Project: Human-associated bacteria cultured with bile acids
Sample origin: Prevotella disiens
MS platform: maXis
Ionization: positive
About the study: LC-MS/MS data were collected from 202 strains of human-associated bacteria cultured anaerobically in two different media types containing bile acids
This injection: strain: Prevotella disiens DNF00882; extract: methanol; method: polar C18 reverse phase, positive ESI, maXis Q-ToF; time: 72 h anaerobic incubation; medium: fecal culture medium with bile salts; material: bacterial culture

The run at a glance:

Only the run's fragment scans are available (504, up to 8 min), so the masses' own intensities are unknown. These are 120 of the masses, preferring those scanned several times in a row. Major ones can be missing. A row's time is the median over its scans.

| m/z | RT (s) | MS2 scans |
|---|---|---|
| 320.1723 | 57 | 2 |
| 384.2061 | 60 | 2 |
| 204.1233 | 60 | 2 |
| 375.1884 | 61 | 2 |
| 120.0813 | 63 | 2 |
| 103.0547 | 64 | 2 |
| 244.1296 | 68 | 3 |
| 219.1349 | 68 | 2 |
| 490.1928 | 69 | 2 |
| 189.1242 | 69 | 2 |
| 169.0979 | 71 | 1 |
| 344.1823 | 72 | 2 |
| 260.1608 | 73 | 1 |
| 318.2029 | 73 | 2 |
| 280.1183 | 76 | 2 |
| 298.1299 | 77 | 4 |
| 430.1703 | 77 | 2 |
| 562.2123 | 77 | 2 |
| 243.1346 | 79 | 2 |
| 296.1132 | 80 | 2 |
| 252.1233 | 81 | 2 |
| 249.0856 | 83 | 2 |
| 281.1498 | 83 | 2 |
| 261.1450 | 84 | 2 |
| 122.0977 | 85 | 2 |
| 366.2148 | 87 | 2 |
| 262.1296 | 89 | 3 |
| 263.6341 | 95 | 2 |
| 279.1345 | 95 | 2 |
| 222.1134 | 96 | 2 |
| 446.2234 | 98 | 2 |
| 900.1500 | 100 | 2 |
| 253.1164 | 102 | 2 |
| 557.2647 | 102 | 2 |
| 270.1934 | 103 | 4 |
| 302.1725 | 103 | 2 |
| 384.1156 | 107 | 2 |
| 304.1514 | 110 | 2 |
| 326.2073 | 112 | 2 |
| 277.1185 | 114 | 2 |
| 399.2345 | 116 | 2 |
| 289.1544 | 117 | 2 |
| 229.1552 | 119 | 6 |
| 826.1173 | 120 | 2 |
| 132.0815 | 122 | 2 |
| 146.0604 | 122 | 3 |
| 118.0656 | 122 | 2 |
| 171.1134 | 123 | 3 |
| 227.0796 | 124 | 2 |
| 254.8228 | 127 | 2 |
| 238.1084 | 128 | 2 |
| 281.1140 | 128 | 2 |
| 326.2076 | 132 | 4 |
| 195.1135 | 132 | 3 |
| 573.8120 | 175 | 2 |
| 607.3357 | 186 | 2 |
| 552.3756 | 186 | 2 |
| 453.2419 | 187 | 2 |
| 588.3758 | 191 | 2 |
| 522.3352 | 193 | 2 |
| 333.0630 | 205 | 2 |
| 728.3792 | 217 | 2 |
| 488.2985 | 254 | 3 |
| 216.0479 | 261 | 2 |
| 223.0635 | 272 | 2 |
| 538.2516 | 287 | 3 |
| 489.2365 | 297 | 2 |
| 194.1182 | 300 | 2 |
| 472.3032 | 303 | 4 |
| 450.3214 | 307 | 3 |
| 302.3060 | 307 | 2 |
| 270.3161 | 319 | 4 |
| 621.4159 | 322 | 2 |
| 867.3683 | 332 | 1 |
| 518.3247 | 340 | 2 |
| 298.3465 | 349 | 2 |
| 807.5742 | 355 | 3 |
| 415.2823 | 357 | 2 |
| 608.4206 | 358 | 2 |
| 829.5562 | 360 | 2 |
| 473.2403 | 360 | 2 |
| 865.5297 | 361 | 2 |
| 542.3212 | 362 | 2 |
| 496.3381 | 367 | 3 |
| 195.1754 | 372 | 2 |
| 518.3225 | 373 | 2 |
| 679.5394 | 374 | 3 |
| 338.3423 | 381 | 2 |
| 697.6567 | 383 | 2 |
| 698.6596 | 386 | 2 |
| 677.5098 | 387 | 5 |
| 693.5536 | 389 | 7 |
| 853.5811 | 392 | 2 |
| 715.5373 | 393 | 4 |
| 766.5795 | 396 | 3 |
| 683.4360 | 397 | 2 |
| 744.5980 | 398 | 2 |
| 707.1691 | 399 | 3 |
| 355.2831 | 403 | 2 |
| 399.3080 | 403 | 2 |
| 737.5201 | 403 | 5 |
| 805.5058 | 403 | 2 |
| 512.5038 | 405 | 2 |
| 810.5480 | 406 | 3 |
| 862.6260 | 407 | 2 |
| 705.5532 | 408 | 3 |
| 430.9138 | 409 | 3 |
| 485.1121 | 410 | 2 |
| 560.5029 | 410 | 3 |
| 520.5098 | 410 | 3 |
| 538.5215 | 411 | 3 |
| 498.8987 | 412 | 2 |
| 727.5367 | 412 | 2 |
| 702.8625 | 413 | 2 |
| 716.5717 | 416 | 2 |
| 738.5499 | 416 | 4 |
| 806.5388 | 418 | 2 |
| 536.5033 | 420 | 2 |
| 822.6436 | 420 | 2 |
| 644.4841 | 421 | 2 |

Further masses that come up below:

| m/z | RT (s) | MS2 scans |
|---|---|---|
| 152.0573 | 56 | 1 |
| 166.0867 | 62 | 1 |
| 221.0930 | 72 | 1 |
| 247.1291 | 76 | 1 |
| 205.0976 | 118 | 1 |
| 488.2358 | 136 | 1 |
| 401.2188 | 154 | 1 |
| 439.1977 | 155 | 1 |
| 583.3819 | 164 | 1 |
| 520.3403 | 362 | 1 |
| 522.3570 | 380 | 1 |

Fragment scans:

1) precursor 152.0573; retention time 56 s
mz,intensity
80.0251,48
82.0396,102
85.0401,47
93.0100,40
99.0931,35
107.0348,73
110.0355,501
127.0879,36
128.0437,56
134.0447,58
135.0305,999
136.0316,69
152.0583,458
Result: Level 3: C5H5N5O | [M+H]+ | guanine or isomer | Nc1nc(=O)c2[nH]cnc2[nH]1 Alternative with the same formula: Isoguanine (Nc1nc(=O)[nH]c2nc[nH]c12).
Peak assignments:
110.0355 = C4H4N3O+ (CH2N2 lost)
135.0305 = C5H3N4O+ (NH3 lost)
152.0583 = C5H6N5O+ (precursor)

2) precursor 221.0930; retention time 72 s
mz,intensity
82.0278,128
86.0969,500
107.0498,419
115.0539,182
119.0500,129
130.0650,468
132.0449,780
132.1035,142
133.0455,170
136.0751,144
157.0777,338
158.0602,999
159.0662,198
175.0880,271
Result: Tentatively Oxindolylalanine, NC(CC1C(=O)Nc2ccccc21)C(=O)O (C11H12N2O3, [M+H]+). (p = 0.52).
Peak assignments:
82.0278 = C4H4NO+ (C7H9NO2 lost)
107.0498 = C7H7O+ (C4H6N2O2 lost)
115.0539 = C9H7+ (C2H6N2O3 lost)
119.0500 = C8H7O+ (C3H6N2O2 lost)
130.0650 = C9H8N+ (C2H5NO3 lost)
132.0449 = C8H6NO+ (C3H7NO2 lost)
136.0751 = C8H10NO+ (C3H3NO2 lost)
157.0777 = C10H9N2+ (CH2O2 + H2O lost)
158.0602 = C10H8NO+ (CH5NO2 lost)
175.0880 = C10H11N2O+ (CH2O2 lost)
Structure candidates for C11H12N2O3 [M+H]+, most likely first:
Oxindolylalanine, NC(CC1C(=O)Nc2ccccc21)C(=O)O: 0.52
something else: 0.48

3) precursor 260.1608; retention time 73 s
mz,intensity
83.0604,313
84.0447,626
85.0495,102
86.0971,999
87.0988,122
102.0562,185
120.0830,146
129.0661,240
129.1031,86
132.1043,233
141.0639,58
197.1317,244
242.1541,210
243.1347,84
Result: [M+H]+ of C11H21N3O4; a weak lead is Gln-Leu, CC(C)CC(NC(=O)C(N)CCC(N)=O)C(=O)O or something close to it. (p = 0.51). Class: Carboxylic acids and derivatives.
Peak assignments:
83.0604 = C4H7N2+ (C7H15NO4 lost)
84.0447 = C4H6NO+ (C7H16N2O3 lost)
86.0971 = C5H12N+ (C6H10N2O4 lost)
102.0562 = C4H8NO2+ (C7H14N2O2 lost)
129.0661 = C5H9N2O2+ (C6H13NO2 lost)
129.1031 = C6H13N2O+ (C5H9NO3 lost)
243.1347 = C11H19N2O4+ (NH3 lost)

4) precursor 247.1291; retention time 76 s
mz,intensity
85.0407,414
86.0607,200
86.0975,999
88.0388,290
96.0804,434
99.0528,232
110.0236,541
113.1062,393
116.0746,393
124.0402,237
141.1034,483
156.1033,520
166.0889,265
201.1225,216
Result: [M+H]+ of C10H18N2O5; a weak lead is aspartylleucine, CC(C)CC(NC(=O)C(N)CC(=O)O)C(=O)O or something close to it. (p = 0.55). Class: Carboxylic acids and derivatives.
Peak assignments:
85.0407 = C3H5N2O+ (C7H14O4 lost)
86.0607 = C4H8NO+ (C6H11NO4 lost)
86.0975 = C5H12N+ (C5H7NO5 lost)
88.0388 = C3H6NO2+ (C7H13NO3 lost)
96.0804 = C6H10N+ (C4H9NO5 lost)
110.0236 = C5H4NO2+
124.0402 = C6H6NO2+
141.1034 = C7H13N2O+ (C3H6O4 lost)
156.1033 = C8H14NO2+ (C2H5NO3 lost)
201.1225 = C9H17N2O3+ (CH2O2 lost)

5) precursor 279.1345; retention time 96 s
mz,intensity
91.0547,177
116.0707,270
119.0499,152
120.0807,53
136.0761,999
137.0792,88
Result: Tentative: tyrosyl-proline (C14H18N2O4, [M+H]+), C(c1ccc(O)cc1)C(N)C(=O)N1CCCC1C(=O)O, or a close isomer. (Carboxylic acids and derivatives).
Peak assignments:
91.0547 = C7H7+ (C7H12N2O4 lost)
116.0707 = C5H10NO2+ (C9H9NO2 lost)
119.0499 = C8H7O+ (C6H12N2O3 lost)
120.0807 = C8H10N+ (C6H9NO4 lost)
136.0761 = C8H10NO+ (C6H9NO3 lost)

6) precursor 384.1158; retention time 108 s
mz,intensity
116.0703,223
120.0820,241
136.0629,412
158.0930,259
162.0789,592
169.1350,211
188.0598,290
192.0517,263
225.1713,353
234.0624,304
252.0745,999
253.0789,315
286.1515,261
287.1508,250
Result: Likely S-N6-succinyladenosine, O=C(O)CC(Nc1ncnc2c1ncn2C1OC(CO)C(O)C1O)C(=O)O (C14H17N5O8, [M+H]+). (p = 0.82).
Peak assignments:
116.0703 = C5H10NO2+
120.0820 = C8H10N+
136.0629 = C5H6N5+ protonated adenine
158.0930 = C6H12N3O2+
162.0789 = C7H8N5+
188.0598 = C10H8N2O2+•
252.0745 = C9H10N5O4+ (C5H8O4 lost)
Structure candidates for C14H17N5O8 [M+H]+, most likely first:
S-N6-succinyladenosine, O=C(O)CC(Nc1ncnc2c1ncn2C1OC(CO)C(O)C1O)C(=O)O: 0.82
something else: 0.18

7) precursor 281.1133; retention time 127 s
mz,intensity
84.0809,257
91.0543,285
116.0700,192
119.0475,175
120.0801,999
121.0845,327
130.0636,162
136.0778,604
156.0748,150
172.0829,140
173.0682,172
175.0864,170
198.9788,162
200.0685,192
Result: [M+H]+ of C13H16N2O5; a weak lead is Asp-Phe, NC(CC(=O)O)C(=O)NC(Cc1ccccc1)C(=O)O or something close to it. (p = 0.52). Class: Carboxylic acids and derivatives. A better scan would help confirm this.
Peak assignments:
84.0809 = C5H10N+ (C8H7NO5 lost)
91.0543 = C7H7+ (C6H10N2O5 lost)
116.0700 = C5H10NO2+ (C8H7NO3 lost)
120.0801 = C8H10N+ (C5H7NO5 lost)
175.0864 = C10H11N2O+ (C3H6O4 lost)
200.0685 = C9H12O5+•

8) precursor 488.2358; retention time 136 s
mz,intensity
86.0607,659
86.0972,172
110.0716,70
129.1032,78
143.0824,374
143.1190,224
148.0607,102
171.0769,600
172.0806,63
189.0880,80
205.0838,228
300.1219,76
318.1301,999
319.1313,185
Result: [M+H]+ of C20H33N5O9; a weak lead is CC(C)CC(NC(=O)CN)C(=O)N1CC(O)CC1C(=O)NCC(=O)NC(CCC(=O)O)C(=O)O or something close to it. (p = 0.51).
Peak assignments:
86.0607 = C4H8NO+
86.0972 = C5H12N+
110.0716 = C5H8N3+
129.1032 = C6H13N2O+
143.0824 = C6H11N2O2+
143.1190 = C7H15N2O+
148.0607 = C5H10NO4+
171.0769 = C7H11N2O3+
189.0880 = C7H13N2O4+
205.0838 = C7H13N2O5+
318.1301 = C12H20N3O7+ (C8H14N2O2 lost)
Structure candidates for C20H33N5O9 [M+H]+, most likely first:
CC(C)CC(NC(=O)CN)C(=O)N1CC(O)CC1C(=O)NCC(=O)NC(CCC(=O)O)C(=O)O: 0.41
CCC(C)C(NC(=O)CN)C(=O)N1CC(O)CC1C(=O)NCC(=O)NC(CCC(=O)O)C(=O)O (in silico): 0.04
something else: 0.55

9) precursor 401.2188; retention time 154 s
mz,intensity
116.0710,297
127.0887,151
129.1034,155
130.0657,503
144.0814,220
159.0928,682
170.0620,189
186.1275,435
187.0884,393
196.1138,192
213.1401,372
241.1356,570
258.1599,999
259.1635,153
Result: [M+H]+ of C21H28N4O4; probably CC(C)C(NC(=O)C(N)Cc1c[nH]c2ccccc12)C(=O)N1CCCC1C(=O)O or a near isomer. (p = 0.74). Class: Carboxylic acids and derivatives.
Peak assignments:
116.0710 = C5H10NO2+
129.1034 = C6H13N2O+
130.0657 = C9H8N+
144.0814 = C10H10N+
159.0928 = C10H11N2+
186.1275 = C13H16N+
187.0884 = C11H11N2O+
196.1138 = C14H14N+
213.1401 = C14H17N2+ (C7H12N2O4 lost)
241.1356 = C15H17N2O+ (C6H12N2O3 lost)
258.1599 = C15H20N3O+ (C6H9NO3 lost)

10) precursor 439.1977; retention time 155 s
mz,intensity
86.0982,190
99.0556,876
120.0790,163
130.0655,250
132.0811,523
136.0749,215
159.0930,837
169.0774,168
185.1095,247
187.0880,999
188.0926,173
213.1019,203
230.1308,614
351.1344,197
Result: [M+H]+ of C23H26N4O5; probably CC(N)C(=O)NC(Cc1c[nH]c2ccccc12)C(=O)NC(Cc1ccc(O)cc1)C(=O)O or a near isomer. (p = 0.73).
Peak assignments:
99.0556 = C4H7N2O+
130.0655 = C9H8N+
132.0811 = C9H10N+
159.0930 = C10H11N2+
169.0774 = C11H9N2+
187.0880 = C11H11N2O+
213.1019 = C13H13N2O+
351.1344 = C20H19N2O4+ (C3H8N2O lost)

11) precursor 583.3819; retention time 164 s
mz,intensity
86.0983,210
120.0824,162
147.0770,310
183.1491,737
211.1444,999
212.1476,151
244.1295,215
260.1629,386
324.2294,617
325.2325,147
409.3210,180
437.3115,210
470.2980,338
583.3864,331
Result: [M+H]+ of C28H50N6O7; a weak lead is CC(C)CC(N)C(=O)N1CCCC1C(=O)NC(CC(C)C)C(=O)NC(CC(C)C)C(=O)NC(CCC(N)=O)C(=O)O or something close to it. (p = 0.52). Class: Polypeptides.
Peak assignments:
120.0824 = C8H10N+
147.0770 = C5H11N2O3+
183.1491 = C10H19N2O+
211.1444 = C11H19N2O2+
244.1295 = C10H18N3O4+
324.2294 = C17H30N3O3+
470.2980 = C22H40N5O6+ (C6H11NO lost)
583.3864 = C28H51N6O7+ (precursor)
Structure candidates for C28H50N6O7 [M+H]+, most likely first:
CC(C)CC(N)C(=O)N1CCCC1C(=O)NC(CC(C)C)C(=O)NC(CC(C)C)C(=O)NC(CCC(N)=O)C(=O)O: 0.10
something else: 0.90

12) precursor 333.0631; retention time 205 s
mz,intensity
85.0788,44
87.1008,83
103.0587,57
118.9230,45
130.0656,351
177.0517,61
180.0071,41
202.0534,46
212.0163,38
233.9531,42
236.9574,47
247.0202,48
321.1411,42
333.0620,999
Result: [M+Na]+ of C12H14N4O4S; probably Sulfadimethoxine, COc1cc(NS(=O)(=O)c2ccc(N)cc2)nc(OC)n1 or a near isomer. Another ion of the same compound would help confirm this. (p = 0.77).
Peak assignments:
103.0587 = C5H11S+
130.0656 = C9H8N+
202.0534 = C8H12NO3S+ (C4H2N3NaO lost)
333.0620 = C12H14N4NaO4S+ (precursor)

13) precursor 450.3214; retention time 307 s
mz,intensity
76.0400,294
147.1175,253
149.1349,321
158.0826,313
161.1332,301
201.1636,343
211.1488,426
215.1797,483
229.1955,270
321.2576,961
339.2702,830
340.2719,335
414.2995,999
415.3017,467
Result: Formula C26H43NO5, ion [M+H]+. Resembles Glycoursodeoxycholic acid (CC(CCC(=O)NCC(=O)O)C1CCC2C3C(O)CC4CC(O)CCC4(C)C3CCC12C) but not peak for peak; possibly an isomer. The spectrum does not separate it from glycodeoxycholic acid (CC(CCC(=O)NCC(=O)O)C1CCC2C3CCC4CC(O)CCC4(C)C3CC(O)C12C). (Lipids and lipid-like molecules > Steroids and steroid derivatives).
Peak assignments:
76.0400 = C2H6NO2+
147.1175 = C11H15+
158.0826 = C7H12NO3+
161.1332 = C12H17+
201.1636 = C15H21+
211.1488 = C16H19+
215.1797 = C16H23+
229.1955 = C17H25+
321.2576 = C24H33+
339.2702 = C24H35O+
414.2995 = C26H40NO3+ (2 H2O lost)

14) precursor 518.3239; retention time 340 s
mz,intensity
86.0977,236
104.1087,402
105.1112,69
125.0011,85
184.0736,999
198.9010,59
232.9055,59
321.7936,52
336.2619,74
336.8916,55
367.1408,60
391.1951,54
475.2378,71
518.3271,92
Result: [M+H]+ of LPC 18:3, C26H48NO7P (rule-based lipid annotation). The chain is known only by its carbons and double bonds.
Peak assignments:
86.0977 = C5H12N+
125.0011 = C2H6O4P+
184.0736 = C5H15NO4P+
518.3271 = C26H49NO7P+ (precursor)

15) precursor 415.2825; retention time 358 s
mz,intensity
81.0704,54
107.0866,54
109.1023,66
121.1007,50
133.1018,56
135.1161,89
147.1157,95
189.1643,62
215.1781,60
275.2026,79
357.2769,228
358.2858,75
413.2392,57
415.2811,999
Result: [M+Na]+ of C24H40O4. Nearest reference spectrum Deoxycholic acid, C1(C(C)CCC(=O)O)CCC2C3CCC4CC(O)CCC4(C)C3CC(O)C12C; the fit is partial, so an isomer is as likely. Could also be ChenoDeoxyCholic acid (CC(CCC(=O)O)C1CCC2C3C(O)CC4CC(O)CCC4(C)C3CCC12C).
Peak assignments:
107.0866 = C8H11+
109.1023 = C8H13+
121.1007 = C9H13+
133.1018 = C10H13+
135.1161 = C10H15+
189.1643 = C14H21+
275.2026 = C18H27O2+ (C6H13NaO2 lost)
357.2769 = C22H38NaO2+ (C2H2O2 lost)
415.2811 = C24H40NaO4+ (precursor)

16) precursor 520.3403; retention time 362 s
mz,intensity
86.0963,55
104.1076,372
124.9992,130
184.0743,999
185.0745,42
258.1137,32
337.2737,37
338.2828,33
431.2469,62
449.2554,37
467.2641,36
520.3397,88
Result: LPC 18:2, C26H50NO7P, [M+H]+; lysophosphatidylcholine by its class-specific fragments. Double-bond position and branching are not determined.
Peak assignments:
86.0963 = C5H12N+
104.1076 = C5H14NO+
124.9992 = C2H6O4P+
184.0743 = C5H15NO4P+
520.3397 = C26H51NO7P+ (precursor)

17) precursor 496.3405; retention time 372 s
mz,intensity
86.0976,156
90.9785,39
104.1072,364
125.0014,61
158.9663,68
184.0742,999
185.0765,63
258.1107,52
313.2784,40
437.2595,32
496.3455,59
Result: lysophosphatidylcholine; LPC 16:0; C24H50NO7P; [M+H]+.
Peak assignments:
86.0976 = C5H12N+
104.1072 = C5H14NO+
184.0742 = C5H15NO4P+
258.1107 = C8H21NO6P+
496.3455 = C24H51NO7P+ (precursor)

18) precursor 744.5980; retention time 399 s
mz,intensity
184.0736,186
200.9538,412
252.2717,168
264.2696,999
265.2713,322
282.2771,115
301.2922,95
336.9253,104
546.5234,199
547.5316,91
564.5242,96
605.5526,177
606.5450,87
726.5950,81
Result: Likely the lipid HexCer 36:1;O3 (C42H81NO9, [M+H]+). (p = 0.76).
Peak assignments:
264.2696 = C18H34N+
301.2922 = C22H37+
546.5234 = C36H68NO2+ (C6H14O7 lost)
605.5526 = C39H73O4+ (C3H9NO5 lost)
606.5450 = C38H72NO4+ (C4H10O5 lost)
726.5950 = C42H80NO8+ (H2O lost)

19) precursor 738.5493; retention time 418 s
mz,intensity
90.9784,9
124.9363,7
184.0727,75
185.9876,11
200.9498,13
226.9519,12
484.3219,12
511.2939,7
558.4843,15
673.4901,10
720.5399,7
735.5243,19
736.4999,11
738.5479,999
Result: A weak lead: PC O-34:5, C42H76NO7P, [M+H]+. A better scan would help confirm this. (p = 0.67).
Peak assignments:
184.0727 = C5H15NO4P+
484.3219 = C26H47NO5P+
720.5399 = C42H75NO6P+ (H2O lost)
738.5479 = C42H77NO7P+ (precursor)

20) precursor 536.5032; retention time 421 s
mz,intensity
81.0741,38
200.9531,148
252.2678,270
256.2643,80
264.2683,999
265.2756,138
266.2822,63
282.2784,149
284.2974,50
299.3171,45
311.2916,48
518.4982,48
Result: The fragments point to ceramide: Cer 18:1;O2/16:1, C34H65NO3, [M+H]+. Double-bond positions are not determined.
Peak assignments:
252.2678 = C17H34N+
256.2643 = C16H34NO+
264.2683 = C18H34N+
282.2784 = C18H36NO+
284.2974 = C18H38NO+
518.4982 = C34H64NO2+ (H2O lost)

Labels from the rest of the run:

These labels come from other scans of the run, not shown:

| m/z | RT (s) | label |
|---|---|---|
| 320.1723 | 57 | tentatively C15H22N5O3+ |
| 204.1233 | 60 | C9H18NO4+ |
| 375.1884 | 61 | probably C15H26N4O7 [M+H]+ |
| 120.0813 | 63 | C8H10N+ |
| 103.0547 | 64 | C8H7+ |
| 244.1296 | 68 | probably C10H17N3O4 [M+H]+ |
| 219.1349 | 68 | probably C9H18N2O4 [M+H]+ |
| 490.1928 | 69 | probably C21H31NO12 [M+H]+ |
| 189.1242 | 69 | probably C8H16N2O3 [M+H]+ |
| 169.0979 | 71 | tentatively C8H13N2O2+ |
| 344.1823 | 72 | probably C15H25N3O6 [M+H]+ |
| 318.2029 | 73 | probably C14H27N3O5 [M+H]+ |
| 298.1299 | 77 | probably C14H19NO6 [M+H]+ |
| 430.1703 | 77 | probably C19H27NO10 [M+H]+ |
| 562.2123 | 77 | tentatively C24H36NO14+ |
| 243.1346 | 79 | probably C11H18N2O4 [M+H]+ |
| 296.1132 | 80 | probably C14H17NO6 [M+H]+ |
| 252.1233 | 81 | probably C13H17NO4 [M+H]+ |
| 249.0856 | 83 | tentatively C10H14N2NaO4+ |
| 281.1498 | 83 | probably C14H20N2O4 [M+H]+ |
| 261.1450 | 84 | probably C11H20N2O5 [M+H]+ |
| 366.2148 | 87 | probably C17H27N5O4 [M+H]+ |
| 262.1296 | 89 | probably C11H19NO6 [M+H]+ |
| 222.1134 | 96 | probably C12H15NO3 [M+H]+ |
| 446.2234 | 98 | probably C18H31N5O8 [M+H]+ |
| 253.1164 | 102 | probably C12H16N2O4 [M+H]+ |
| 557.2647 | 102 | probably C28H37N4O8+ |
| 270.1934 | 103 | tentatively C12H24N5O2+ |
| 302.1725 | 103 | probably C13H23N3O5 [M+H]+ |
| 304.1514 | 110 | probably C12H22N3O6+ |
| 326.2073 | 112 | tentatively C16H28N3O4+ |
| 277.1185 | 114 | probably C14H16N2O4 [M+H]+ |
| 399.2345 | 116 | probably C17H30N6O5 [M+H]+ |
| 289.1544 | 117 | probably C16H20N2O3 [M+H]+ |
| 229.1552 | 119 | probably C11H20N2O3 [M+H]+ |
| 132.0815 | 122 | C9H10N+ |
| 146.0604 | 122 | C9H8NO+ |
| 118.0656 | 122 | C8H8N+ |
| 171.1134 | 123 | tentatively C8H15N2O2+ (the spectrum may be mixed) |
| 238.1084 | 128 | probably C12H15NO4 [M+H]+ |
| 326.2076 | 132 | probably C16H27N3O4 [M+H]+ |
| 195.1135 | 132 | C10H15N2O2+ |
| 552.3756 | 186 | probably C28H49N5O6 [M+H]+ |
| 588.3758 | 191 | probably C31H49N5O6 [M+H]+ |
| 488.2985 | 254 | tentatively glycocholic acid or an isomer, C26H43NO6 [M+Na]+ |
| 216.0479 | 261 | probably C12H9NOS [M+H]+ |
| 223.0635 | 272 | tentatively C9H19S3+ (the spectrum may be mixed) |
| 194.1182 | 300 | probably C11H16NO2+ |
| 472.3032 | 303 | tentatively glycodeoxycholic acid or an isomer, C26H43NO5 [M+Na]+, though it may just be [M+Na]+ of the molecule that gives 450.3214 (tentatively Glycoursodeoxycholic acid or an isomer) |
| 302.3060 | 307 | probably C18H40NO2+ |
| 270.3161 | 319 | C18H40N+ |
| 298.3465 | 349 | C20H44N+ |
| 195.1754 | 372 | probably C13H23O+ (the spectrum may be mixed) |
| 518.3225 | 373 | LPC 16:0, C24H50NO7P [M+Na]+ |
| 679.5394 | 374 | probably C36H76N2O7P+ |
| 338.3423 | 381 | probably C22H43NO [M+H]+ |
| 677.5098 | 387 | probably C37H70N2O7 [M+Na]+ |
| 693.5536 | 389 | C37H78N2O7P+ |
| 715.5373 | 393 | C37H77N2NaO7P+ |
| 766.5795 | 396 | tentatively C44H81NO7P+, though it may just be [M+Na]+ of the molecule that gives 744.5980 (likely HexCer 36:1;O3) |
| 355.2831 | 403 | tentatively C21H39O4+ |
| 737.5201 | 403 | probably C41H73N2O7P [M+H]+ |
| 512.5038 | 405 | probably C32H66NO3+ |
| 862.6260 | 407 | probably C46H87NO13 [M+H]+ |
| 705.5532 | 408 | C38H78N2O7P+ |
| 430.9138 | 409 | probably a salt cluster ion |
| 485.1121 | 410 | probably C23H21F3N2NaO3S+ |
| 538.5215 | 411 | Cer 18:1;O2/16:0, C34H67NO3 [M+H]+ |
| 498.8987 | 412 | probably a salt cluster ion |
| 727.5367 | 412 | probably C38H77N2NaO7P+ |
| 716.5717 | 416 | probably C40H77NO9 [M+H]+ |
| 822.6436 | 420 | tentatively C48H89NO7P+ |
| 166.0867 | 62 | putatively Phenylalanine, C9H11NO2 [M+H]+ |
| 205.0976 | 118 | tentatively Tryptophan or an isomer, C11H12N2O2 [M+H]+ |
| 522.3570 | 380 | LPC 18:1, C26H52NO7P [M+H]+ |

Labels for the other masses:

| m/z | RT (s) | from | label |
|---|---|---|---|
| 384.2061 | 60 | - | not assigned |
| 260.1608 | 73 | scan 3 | tentatively Gln-Leu or an isomer, C11H21N3O4 [M+H]+ |
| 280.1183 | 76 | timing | probably [M+H-H2O]+ of the molecule that gives 298.1299 (C14H19NO6) |
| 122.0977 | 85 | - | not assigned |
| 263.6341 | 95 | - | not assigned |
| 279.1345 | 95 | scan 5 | tentatively tyrosyl-proline or an isomer, C14H18N2O4 [M+H]+ |
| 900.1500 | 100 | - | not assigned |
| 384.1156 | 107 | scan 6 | likely S-N6-succinyladenosine, C14H17N5O8 [M+H]+ |
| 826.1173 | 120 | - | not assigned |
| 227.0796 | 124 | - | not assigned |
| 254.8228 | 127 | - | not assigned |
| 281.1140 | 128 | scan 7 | tentatively Asp-Phe or an isomer, C13H16N2O5 [M+H]+ |
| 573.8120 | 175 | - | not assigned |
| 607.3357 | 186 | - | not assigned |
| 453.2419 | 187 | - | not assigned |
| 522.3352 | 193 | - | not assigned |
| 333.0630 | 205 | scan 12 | likely Sulfadimethoxine or an isomer, C12H14N4O4S [M+Na]+, often an added standard |
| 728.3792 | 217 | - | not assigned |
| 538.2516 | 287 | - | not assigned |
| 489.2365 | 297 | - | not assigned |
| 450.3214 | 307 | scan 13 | tentatively Glycoursodeoxycholic acid or an isomer, C26H43NO5 [M+H]+ |
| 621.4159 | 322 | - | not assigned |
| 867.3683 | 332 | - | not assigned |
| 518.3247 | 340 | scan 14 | LPC 18:3, C26H48NO7P [M+H]+ |
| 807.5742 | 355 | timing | probably [2M+Na]+ of the molecule that gives 415.2823 (tentatively Deoxycholic acid or an isomer) |
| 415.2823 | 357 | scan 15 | tentatively Deoxycholic acid or an isomer, C24H40O4 [M+Na]+ |
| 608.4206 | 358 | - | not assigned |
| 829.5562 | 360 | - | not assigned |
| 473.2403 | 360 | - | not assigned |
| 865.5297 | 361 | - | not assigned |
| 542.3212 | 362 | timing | probably [M+Na]+ of the molecule that gives 520.3403 (LPC 18:2) |
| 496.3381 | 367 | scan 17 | LPC 16:0, C24H50NO7P [M+H]+ |
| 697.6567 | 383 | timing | probably [2M+Na]+ of the molecule that gives 338.3423 (C22H43NO) |
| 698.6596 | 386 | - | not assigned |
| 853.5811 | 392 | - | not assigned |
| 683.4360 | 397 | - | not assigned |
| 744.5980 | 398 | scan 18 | likely HexCer 36:1;O3, C42H81NO9 [M+H]+ |
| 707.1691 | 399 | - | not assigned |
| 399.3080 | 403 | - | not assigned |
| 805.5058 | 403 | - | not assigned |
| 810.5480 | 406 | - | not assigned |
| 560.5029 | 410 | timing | probably [M+Na]+ of the molecule that gives 538.5215 (Cer 18:1;O2/16:0) |
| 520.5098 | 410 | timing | probably [M+H-H2O]+ of the molecule that gives 538.5215 (Cer 18:1;O2/16:0) |
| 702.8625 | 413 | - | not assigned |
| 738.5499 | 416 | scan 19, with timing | tentatively PC O-34:5, C42H76NO7P [M+H]+, though it may just be [M+Na]+ of the molecule that gives 716.5717 (C40H77NO9) |
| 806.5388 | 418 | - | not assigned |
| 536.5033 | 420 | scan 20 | Cer 18:1;O2/16:1, C34H65NO3 [M+H]+ |
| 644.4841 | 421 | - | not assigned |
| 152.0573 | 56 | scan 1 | tentatively guanine or an isomer, C5H5N5O [M+H]+ |
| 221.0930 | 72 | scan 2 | tentatively Oxindolylalanine, C11H12N2O3 [M+H]+ |
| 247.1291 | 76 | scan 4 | tentatively aspartylleucine or an isomer, C10H18N2O5 [M+H]+ |
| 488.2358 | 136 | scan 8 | tentatively CC(C)CC(NC(=O)CN)C(=O)N1CC(O)CC1C(=O)NCC(=O)NC(CCC(=O)O)C(=O)O or an isomer, C20H33N5O9 [M+H]+ |
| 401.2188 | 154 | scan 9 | likely CC(C)C(NC(=O)C(N)Cc1c[nH]c2ccccc12)C(=O)N1CCCC1C(=O)O or an isomer, C21H28N4O4 [M+H]+ |
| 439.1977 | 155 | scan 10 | likely CC(N)C(=O)NC(Cc1c[nH]c2ccccc12)C(=O)NC(Cc1ccc(O)cc1)C(=O)O or an isomer, C23H26N4O5 [M+H]+ |
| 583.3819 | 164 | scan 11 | tentatively CC(C)CC(N)C(=O)N1CCCC1C(=O)NC(CC(C)C)C(=O)NC(CC(C)C)C(=O)NC(CCC(N)=O)C(=O)O or an isomer, C28H50N6O7 [M+H]+ |
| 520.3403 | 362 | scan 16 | LPC 18:2, C26H50NO7P [M+H]+ |

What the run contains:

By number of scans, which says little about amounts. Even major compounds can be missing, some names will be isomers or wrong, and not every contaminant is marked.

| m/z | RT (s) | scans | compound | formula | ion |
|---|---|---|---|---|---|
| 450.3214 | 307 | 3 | tentatively Glycoursodeoxycholic acid or an isomer | C26H43NO5 | [M+H]+ |
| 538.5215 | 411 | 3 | Cer 18:1;O2/16:0 | C34H67NO3 | [M+H]+ |
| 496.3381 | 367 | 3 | LPC 16:0 | C24H50NO7P | [M+H]+ |
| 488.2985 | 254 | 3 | tentatively glycocholic acid or an isomer | C26H43NO6 | [M+Na]+ |
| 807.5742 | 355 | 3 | tentatively Deoxycholic acid or an isomer | C24H40O4 | probably [2M+Na]+ |
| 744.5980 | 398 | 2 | likely HexCer 36:1;O3 | C42H81NO9 | [M+H]+ |
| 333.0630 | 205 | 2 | likely Sulfadimethoxine or an isomer, often an added standard | C12H14N4O4S | [M+Na]+ |
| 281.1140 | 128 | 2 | tentatively Asp-Phe or an isomer | C13H16N2O5 | [M+H]+ |
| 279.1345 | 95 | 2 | tentatively tyrosyl-proline or an isomer | C14H18N2O4 | [M+H]+ |
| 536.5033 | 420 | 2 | Cer 18:1;O2/16:1 | C34H65NO3 | [M+H]+ |
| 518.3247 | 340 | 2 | LPC 18:3 | C26H48NO7P | [M+H]+ |
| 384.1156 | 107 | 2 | likely S-N6-succinyladenosine | C14H17N5O8 | [M+H]+ |
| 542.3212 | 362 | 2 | LPC 18:2 | C26H50NO7P | probably [M+Na]+ |
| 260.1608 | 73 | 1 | tentatively Gln-Leu or an isomer | C11H21N3O4 | [M+H]+ |
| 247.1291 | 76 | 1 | tentatively aspartylleucine or an isomer | C10H18N2O5 | [M+H]+ |
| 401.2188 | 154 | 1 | likely CC(C)C(NC(=O)C(N)Cc1c[nH]c2ccccc12)C(=O)N1CCCC1C(=O)O or an isomer | C21H28N4O4 | [M+H]+ |
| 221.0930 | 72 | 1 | tentatively Oxindolylalanine | C11H12N2O3 | [M+H]+ |
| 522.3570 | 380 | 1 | LPC 18:1 | C26H52NO7P | [M+H]+ |
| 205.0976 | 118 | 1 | tentatively Tryptophan or an isomer | C11H12N2O2 | [M+H]+ |
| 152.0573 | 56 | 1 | tentatively guanine or an isomer | C5H5N5O | [M+H]+ |
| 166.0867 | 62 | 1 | putatively Phenylalanine | C9H11NO2 | [M+H]+ |
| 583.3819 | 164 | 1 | tentatively CC(C)CC(N)C(=O)N1CCCC1C(=O)NC(CC(C)C)C(=O)NC(CC(C)C)C(=O)NC(CCC(N)=O)C(=O)O or an isomer | C28H50N6O7 | [M+H]+ |
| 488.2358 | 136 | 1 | tentatively CC(C)CC(NC(=O)CN)C(=O)N1CC(O)CC1C(=O)NCC(=O)NC(CCC(=O)O)C(=O)O or an isomer | C20H33N5O9 | [M+H]+ |
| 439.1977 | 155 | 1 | likely CC(N)C(=O)NC(Cc1c[nH]c2ccccc12)C(=O)NC(Cc1ccc(O)cc1)C(=O)O or an isomer | C23H26N4O5 | [M+H]+ |